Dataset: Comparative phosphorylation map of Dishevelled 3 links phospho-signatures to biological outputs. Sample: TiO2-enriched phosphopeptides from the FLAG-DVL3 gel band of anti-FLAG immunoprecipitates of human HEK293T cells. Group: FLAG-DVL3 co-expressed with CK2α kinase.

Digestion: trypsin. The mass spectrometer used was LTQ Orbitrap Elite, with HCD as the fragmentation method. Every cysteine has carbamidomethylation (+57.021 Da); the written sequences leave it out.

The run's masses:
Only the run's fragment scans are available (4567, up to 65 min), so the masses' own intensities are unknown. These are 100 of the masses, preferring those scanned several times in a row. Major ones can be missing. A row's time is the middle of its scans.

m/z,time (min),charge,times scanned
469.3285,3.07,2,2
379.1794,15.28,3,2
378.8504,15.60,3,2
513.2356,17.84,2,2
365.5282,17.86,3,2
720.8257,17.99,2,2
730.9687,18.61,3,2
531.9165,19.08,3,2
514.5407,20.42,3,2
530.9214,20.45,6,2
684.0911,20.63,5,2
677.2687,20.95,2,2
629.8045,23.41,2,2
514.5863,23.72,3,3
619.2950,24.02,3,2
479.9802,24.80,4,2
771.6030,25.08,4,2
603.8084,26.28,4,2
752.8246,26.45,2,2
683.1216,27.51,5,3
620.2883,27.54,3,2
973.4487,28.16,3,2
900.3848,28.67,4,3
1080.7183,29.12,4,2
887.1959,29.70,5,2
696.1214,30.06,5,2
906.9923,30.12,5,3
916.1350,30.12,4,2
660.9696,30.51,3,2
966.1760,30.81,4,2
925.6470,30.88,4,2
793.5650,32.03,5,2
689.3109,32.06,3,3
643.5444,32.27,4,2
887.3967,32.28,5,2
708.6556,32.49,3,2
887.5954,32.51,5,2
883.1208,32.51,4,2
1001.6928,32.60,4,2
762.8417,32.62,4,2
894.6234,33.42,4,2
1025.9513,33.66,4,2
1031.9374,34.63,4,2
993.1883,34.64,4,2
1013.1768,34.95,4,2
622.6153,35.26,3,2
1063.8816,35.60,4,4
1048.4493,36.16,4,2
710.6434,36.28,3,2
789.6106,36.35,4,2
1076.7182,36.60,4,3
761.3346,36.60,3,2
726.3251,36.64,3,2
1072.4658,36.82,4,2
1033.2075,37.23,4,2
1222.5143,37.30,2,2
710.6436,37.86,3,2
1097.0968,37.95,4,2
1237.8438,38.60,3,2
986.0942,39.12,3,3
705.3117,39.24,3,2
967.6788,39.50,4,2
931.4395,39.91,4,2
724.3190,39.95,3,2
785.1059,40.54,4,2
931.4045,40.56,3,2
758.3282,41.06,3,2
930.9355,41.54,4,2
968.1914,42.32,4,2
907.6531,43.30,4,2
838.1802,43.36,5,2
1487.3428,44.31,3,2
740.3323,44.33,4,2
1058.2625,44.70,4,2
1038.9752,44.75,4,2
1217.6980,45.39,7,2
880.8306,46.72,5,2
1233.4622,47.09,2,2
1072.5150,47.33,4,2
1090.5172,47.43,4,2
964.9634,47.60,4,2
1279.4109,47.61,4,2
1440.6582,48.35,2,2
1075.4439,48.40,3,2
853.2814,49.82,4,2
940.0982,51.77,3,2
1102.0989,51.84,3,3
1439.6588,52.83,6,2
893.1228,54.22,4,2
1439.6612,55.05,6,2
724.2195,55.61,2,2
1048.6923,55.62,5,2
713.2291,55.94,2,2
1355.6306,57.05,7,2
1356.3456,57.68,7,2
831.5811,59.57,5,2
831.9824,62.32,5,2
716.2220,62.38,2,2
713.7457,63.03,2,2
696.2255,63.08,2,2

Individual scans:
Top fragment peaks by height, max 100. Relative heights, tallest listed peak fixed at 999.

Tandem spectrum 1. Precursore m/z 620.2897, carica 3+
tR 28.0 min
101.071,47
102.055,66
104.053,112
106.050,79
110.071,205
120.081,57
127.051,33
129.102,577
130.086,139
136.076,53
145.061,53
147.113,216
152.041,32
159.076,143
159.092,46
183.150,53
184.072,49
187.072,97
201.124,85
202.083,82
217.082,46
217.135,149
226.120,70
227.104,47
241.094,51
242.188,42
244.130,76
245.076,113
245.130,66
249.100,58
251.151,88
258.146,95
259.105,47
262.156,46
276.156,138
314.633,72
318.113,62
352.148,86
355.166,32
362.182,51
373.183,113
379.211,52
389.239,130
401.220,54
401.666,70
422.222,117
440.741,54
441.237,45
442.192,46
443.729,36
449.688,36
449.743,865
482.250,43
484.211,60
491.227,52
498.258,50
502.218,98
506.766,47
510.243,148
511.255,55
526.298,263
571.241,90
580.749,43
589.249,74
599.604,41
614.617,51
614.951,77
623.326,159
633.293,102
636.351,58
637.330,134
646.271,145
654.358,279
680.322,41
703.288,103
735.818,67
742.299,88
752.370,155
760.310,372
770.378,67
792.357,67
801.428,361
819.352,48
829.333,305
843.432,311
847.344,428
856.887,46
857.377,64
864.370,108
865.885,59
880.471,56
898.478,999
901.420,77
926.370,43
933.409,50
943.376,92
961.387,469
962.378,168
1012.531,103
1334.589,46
Fragment matches: 898.478 [y7] | 449.743 [y7 2+] | 129.102 [y1-H2O] | 961.387 [b10] | 847.344 [b9] | 760.310 [b8] | 801.428 [y6] | 829.333 [b9-H2O] | 654.358 [y5] | 526.298 [y4] | 147.113 [y1] | 110.071 [Imm-H] | 623.326 [PFQHL internal] | 752.370 [PFQHLE internal] | 217.135 [PF-CO internal] | 510.243 [PFQH internal] | 646.271 [b6] | 130.086 [y1-NH3] | 276.156 [y2] | 637.330 [y5-NH3] | 389.239 [y3] | 245.076 [DE internal] | 703.288 [b7] | 1012.531 [y8] | 502.218 [b4] | 258.146 [y2-H2O] | 943.376 [b10-H2O] | 571.241 [b5-H2O] | 251.151 [HL internal] | 742.299 [b8-H2O] | 352.148 [b7 2+] | 202.083 [SN internal] | 614.951 [precursor-NH3 3+ M+1] | 244.130 [b2] | 589.249 [b5] | 314.633 [b6-H2O 2+] | 226.120 [b2-H2O] | 792.357 [b15 2+] | 735.818 [b14 2+] | 102.055 [Imm-E] | 245.130 [PF internal] | 857.377 [y16-NH3 2+] | 484.211 [b4-H2O] | 865.885 [y16 2+] | 636.351 [y5-H2O] | 120.081 [Imm-F] | 880.471 [y7-H2O] | 401.220 [y6 2+] | 440.741 [y7-H2O 2+] | 145.061 [SG internal] | 379.211 [QHL internal] | 614.617 [precursor-NH3 3+] | 241.094 [GSN-H2O internal] | 498.258 [y8-NH3 2+] | 184.072 [SN-H2O internal] | 819.352 [a9] | 227.104 [b2-NH3] | 101.071 [Imm-Q] | 506.766 [y8 2+] | 259.105 [GSN internal] | 856.887 [b16 2+] | 217.082 [ES internal] | 127.051 [SG-H2O internal] | 355.166 [b3-H2O]
ID: KDEESGGGSNPFQHLEK (prob. 0.99)

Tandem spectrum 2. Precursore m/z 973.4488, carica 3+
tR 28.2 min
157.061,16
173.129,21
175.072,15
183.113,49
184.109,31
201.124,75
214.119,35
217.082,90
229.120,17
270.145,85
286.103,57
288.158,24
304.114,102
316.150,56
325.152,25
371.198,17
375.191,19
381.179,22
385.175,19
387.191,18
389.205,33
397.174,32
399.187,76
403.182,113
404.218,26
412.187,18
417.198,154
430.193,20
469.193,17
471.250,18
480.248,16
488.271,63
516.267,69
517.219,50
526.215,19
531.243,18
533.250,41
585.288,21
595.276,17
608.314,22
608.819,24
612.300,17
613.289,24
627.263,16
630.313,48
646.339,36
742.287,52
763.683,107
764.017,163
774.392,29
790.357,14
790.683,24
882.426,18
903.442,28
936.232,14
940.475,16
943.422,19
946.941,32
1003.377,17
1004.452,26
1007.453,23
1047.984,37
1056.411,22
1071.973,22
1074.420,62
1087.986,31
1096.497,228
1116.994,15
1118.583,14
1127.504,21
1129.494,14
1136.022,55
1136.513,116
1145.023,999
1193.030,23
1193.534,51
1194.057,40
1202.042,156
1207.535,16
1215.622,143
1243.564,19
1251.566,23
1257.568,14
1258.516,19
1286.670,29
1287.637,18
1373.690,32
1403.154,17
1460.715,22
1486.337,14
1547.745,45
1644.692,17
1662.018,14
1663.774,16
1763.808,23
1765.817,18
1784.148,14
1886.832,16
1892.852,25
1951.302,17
Fragment matches: 1145.023 [y21 2+] | 1096.497 [y20 2+] | 1202.042 [y22 2+] | 417.198 [b4] | 1215.622 [y10] | 1136.513 [y21-NH3 2+] | 403.182 [SSEV internal] | 304.114 [SSE internal] | 217.082 [SE internal] | 270.145 [b3-H2O] | 399.187 [b4-H2O] | 201.124 [b2] | 516.267 [b5] | 488.271 [a5] | 286.103 [SSE-H2O internal] | 316.150 [SEV internal] | 1136.022 [y21-H2O 2+] | 1193.534 [b23 2+] | 183.113 [b2-H2O] | 630.313 [b6] | 1547.745 [y14] | 533.250 [y4] | 1047.984 [y19 2+] | 646.339 [y5] | 214.119 [VN internal] | 389.205 [a4] | 397.174 [PPSD internal] | 946.941 [y17 2+] | 1373.690 [y12] | 1087.986 [y20-NH3 2+] | 774.392 [y6] | 1286.670 [y11] | 903.442 [y7] | 404.218 [y3] | 1004.452 [y18 2+] | 1892.852 [y17] | 608.819 [y10 2+ M+1] | 288.158 [b3] | 613.289 [b6-NH3] | 1193.030 [y22-H2O 2+] | 1251.566 [y23 2+] | 1763.808 [y16] | 608.314 [y10 2+] | 1460.715 [y13] | 173.129 [a2] | 430.193 [SEVN internal] | 526.215 [PPSDE internal] | 882.426 [y16 2+] | 387.191 [y3-NH3] | 229.120 [EV internal] | 612.300 [b6-H2O] | 1403.154 [y26 2+] | 627.263 [PPSDET internal] | 157.061 [SS-H2O internal] | 175.072 [SS internal] | 1118.583 [y9]
ID: ISSEVNPPSDETDSSSAPSKEQLEQEK (prob. 0.99)

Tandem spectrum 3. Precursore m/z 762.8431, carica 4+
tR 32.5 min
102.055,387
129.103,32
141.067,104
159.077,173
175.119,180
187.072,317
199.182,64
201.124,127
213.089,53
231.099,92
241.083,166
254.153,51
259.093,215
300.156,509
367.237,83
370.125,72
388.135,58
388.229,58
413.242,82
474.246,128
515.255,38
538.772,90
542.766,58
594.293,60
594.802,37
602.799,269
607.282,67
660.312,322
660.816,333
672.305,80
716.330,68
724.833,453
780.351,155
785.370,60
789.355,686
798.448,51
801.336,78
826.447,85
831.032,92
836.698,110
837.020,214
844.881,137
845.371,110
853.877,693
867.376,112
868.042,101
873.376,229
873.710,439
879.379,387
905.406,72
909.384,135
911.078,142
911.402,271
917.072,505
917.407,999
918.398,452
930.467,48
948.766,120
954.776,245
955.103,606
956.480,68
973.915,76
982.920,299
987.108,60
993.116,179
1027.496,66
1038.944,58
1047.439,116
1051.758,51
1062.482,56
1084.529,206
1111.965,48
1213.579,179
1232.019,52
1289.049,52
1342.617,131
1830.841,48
Fragment matches: 917.407 [y22 3+ M+1] | 853.877 [y14 2+] | 789.355 [y13 2+] | 955.103 [y23 3+ M+1] | 300.156 [b3] | 917.072 [y22 3+] | 724.833 [y12 2+] | 918.398 [y15 2+] | 102.055 [Imm-E] | 879.379 [y21 3+] | 660.816 [y11 2+ M+1] | 660.312 [y11 2+] | 187.072 [b2] | 982.920 [y16 2+] | 602.799 [y10 2+] | 954.776 [y23 3+] | 259.093 [EE internal] | 1084.529 [b9] | 175.119 [y1] | 1213.579 [b10] | 993.116 [y24 3+] | 159.077 [a2] | 241.083 [EE-H2O internal] | 780.351 [y13-H2O 2+] | 844.881 [y14-H2O 2+] | 909.384 [y15-H2O 2+] | 1342.617 [b11] | 474.246 [y8 2+] | 1047.439 [y17 2+] | 845.371 [y14-NH3 2+] | 836.698 [y20 3+] | 231.099 [ET internal] | 538.772 [y9 2+] | 826.447 [b7] | 413.242 [b4] | 973.915 [y16-H2O 2+] | 370.125 [EEE-H2O internal] | 716.330 [y12-NH3 2+] | 607.282 [b10 2+] | 594.293 [y10-NH3 2+] | 388.135 [EEE internal] | 542.766 [b9 2+] | 388.229 [y6 2+] | 1038.944 [y17-NH3 2+] | 213.089 [ET-H2O internal] | 798.448 [a7] | 930.467 [y8-NH3] | 1111.965 [y18 2+]
ID: ADLLQREEEEEEEEDQEGDRETTIR (prob. 0.99)

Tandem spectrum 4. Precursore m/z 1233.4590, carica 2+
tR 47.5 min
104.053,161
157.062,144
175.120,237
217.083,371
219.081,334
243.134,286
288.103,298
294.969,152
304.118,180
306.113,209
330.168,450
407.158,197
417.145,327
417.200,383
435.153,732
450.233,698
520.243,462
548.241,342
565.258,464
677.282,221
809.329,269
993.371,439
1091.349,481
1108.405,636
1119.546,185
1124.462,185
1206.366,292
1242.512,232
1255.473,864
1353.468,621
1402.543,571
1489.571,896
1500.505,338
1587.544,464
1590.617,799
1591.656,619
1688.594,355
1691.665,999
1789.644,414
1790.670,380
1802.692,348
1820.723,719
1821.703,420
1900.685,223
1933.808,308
Fragment matches: 1691.665 [y15-H3PO4] | 1489.571 [y13-H3PO4] | 1255.473 [y11-H3PO4] | 1590.617 [y14-H3PO4] | 435.153 [b4] | 1820.723 [y16-H3PO4] | 450.233 [y4] | 1108.405 [y10-H3PO4] | 1353.468 [y11] | 1402.543 [y12-H3PO4] | 1091.349 [y9] | 565.258 [y5] | 1587.544 [y13] | 520.243 [a5] | 330.168 [SEL internal] | 993.371 [y9-H3PO4] | 1789.644 [y15] | 417.200 [SSEL internal] | 217.083 [SE internal] | 1688.594 [y14] | 548.241 [b5] | 1500.505 [y12] | 219.081 [b2] | 417.145 [b4-H2O] | 1933.808 [y17-H3PO4] | 288.103 [b3-H2O] | 1206.366 [y10] | 243.134 [EL internal] | 809.329 [y7] | 175.120 [y1] | 1242.512 [b11-H2O] | 1900.685 [y16-H2O] | 677.282 [b6] | 306.113 [b3] | 407.158 [a4] | 104.053 [Imm-M]
ID: MSSELETTSFFDS(ph)DEDDSTSR (prob. 0.99)

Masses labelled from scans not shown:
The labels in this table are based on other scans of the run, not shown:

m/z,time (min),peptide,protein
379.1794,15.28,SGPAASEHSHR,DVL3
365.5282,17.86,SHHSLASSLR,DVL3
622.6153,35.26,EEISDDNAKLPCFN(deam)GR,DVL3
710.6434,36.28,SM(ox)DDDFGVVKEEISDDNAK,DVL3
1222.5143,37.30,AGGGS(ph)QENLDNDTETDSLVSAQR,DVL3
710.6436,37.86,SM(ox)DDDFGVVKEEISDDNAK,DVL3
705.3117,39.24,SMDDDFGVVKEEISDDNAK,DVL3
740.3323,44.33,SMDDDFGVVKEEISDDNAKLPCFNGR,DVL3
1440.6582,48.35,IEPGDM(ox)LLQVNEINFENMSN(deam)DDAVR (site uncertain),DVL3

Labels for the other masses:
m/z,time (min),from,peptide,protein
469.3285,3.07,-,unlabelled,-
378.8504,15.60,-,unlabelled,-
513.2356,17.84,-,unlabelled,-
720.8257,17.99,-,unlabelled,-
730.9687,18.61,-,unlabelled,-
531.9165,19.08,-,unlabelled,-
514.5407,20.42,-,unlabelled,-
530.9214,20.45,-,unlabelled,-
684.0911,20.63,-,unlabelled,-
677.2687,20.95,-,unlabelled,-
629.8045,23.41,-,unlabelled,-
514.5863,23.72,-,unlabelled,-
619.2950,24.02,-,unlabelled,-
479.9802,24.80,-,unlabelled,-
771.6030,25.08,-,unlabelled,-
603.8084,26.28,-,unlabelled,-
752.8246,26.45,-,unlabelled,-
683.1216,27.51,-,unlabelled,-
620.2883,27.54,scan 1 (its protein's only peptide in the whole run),KDEESGGGSNPFQHLEK,COPG1 (rests on one peptide)
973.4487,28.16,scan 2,ISSEVNPPSDETDSSSAPSKEQLEQEK,EIF4G2
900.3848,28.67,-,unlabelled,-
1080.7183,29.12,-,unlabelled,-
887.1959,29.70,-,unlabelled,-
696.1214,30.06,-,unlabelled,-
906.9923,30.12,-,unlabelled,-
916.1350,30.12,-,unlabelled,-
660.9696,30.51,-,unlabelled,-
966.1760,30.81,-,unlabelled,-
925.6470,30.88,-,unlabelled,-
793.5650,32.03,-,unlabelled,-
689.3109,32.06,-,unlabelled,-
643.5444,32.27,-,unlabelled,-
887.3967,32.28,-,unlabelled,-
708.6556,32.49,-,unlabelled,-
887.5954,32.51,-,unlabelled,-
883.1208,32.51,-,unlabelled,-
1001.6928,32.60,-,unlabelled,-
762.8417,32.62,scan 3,ADLLQREEEEEEEEDQEGDRETTIR,PWP2
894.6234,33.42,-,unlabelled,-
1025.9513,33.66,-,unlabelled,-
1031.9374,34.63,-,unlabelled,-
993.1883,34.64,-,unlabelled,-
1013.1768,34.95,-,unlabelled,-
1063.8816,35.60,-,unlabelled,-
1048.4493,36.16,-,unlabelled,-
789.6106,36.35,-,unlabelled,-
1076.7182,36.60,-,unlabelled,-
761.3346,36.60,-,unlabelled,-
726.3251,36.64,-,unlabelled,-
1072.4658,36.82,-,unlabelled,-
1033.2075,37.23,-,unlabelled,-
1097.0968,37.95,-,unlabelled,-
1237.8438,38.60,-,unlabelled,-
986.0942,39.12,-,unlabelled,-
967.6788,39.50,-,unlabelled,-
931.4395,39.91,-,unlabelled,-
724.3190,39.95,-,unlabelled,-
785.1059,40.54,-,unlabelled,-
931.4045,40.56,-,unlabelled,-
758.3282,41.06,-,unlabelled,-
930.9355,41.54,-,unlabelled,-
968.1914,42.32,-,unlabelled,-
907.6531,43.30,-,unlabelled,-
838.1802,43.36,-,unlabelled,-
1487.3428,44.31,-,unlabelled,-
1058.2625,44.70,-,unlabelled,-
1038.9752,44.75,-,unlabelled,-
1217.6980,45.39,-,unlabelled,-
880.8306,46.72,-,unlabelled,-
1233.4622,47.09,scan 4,MSSELETTSFFDS(ph)DEDDSTSR,DVL3
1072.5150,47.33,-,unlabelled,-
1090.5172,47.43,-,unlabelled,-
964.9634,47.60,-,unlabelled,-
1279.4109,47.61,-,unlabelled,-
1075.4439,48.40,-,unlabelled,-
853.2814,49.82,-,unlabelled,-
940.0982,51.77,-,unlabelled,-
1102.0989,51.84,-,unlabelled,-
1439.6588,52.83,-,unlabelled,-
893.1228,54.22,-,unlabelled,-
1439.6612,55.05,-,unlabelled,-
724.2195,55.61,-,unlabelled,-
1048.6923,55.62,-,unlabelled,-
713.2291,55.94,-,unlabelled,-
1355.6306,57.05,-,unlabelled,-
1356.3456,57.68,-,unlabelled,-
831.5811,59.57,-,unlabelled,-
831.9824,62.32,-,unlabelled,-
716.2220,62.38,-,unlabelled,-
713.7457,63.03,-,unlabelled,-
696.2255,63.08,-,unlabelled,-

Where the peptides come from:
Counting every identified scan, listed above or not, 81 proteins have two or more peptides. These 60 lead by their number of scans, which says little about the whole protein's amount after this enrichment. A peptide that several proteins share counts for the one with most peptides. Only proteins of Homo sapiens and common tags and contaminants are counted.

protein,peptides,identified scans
"Segment polarity protein dishevelled homolog DVL-3 (DVL3, Q92997)",74,178
"Heat shock protein HSP 90-beta (HSP90AB1, P08238)",34,39
"Keratin, type II cytoskeletal 1 (KRT1, P04264), a common contaminant",23,24
"Heterogeneous nuclear ribonucleoprotein U-like protein 1 (HNRNPUL1, Q9BUJ2)",19,22
"Keratin, type I cytoskeletal 10 (KRT10, P13645), a common contaminant",18,19
"Calnexin (CANX, P27824)",12,18
"N-alpha-acetyltransferase 15, NatA auxiliary subunit (NAA15, Q9BXJ9)",13,14
"RNA cytosine C(5)-methyltransferase NSUN2 (NSUN2, Q08J23)",11,14
"Nucleolar RNA helicase 2 (DDX21, Q9NR30)",11,14
"Chymotrypsinogen A (P00766, Bos taurus), a common contaminant",8,13
"Keratin, type II cytoskeletal 2 epidermal (KRT2, P35908), a common contaminant",11,12
"Keratin, type I cytoskeletal 9 (KRT9, P35527), a common contaminant",10,11
"Cell division cycle 5-like protein (CDC5L, Q99459)",10,10
"Heat shock protein HSP 90-alpha (HSP90AA1, P07900)",9,9
"Endoplasmin (HSP90B1, P14625)",7,8
"RNA-binding protein EWS (EWSR1, Q01844)",7,8
"X-ray repair cross-complementing protein 5 (XRCC5, P13010)",7,8
"Interleukin enhancer-binding factor 3 (ILF3, Q12906)",7,7
"Trypsin (P00761, Sus scrofa), a common contaminant",7,7
"DNA replication licensing factor MCM3 (MCM3, P25205)",6,7
"Segment polarity protein dishevelled homolog DVL-2 (DVL2, O14641)",6,7
"Pre-mRNA-processing factor 6 (PRPF6, O94906)",6,6
"Dermcidin (DCD, P81605), a common contaminant",6,6
"26S proteasome non-ATPase regulatory subunit 2 (PSMD2, Q13200)",4,6
"Splicing factor, proline- and glutamine-rich (SFPQ, P23246)",4,6
"Zinc phosphodiesterase ELAC protein 2 (ELAC2, Q9BQ52)",5,5
"AP-2 complex subunit beta (AP2B1, P63010)",5,5
"Eukaryotic translation initiation factor 4 gamma 2 (EIF4G2, P78344)",4,5
"DNA replication licensing factor MCM5 (MCM5, P33992)",4,5
"U4/U6 small nuclear ribonucleoprotein Prp3 (PRPF3, O43395)",4,5
"Alpha-S1-casein (CSN1S1, P02662, Bos taurus), a common contaminant",4,5
"Sodium/potassium-transporting ATPase subunit alpha-1 (ATP1A1, P05023)",4,4
"ATP-dependent RNA helicase DDX54 (DDX54, Q8TDD1)",4,4
"C-1-tetrahydrofolate synthase, cytoplasmic (MTHFD1, P11586)",4,4
"Elongation factor 2 (EEF2, P13639)",4,4
"DNA replication licensing factor MCM4 (MCM4, P33991)",4,4
"DNA ligase 3 (LIG3, P49916)",4,4
"DNA replication licensing factor MCM6 (MCM6, Q14566)",4,4
"Lymphoid-specific helicase (HELLS, Q9NRZ9)",3,4
"General transcription factor 3C polypeptide 4 (GTF3C4, Q9UKN8)",3,4
"Protein S100-A9 (S100A9, P06702)",3,4
"DnaJ homolog subfamily C member 10 (DNAJC10, Q8IXB1)",3,3
"AP-2 complex subunit alpha-2 (AP2A2, O94973)",3,3
"Calmodulin-like protein 5 (CALML5, Q9NZT1), a common contaminant",3,3
"Coiled-coil domain-containing protein 8 (CCDC8, Q9H0W5)",3,3
"Coatomer subunit beta' (COPB2, P35606)",3,3
"Kinesin-like protein KIF2A (KIF2A, O00139)",3,3
"tRNA (guanine(27)-N(2))-dimethyltransferase (TRMT1L, Q7Z2T5)",3,3
"AMP deaminase 2 (AMPD2, Q01433)",3,3
"Nucleolar complex protein 2 homolog (NOC2L, Q9Y3T9)",3,3
"General transcription factor 3C polypeptide 3 (GTF3C3, Q9Y5Q9)",3,3
"General transcription and DNA repair factor IIH helicase/translocase subunit XPB (ERCC3, P19447)",3,3
"ATP-dependent RNA helicase DDX1 (DDX1, Q92499)",3,3
"Serrate RNA effector molecule homolog (SRRT, Q9BXP5)",3,3
"Insulin receptor substrate 4 (IRS4, O14654)",3,3
"FACT complex subunit SSRP1 (SSRP1, Q08945)",3,3
"Coatomer subunit beta (COPB1, P53618)",3,3
"Ribosomal biogenesis protein LAS1L (LAS1L, Q9Y4W2)",3,3
"Beta-lactoglobulin (LGB, P02754, Bos taurus), a common contaminant",3,3
"Periodic tryptophan protein 2 homolog (PWP2, Q15269)",2,3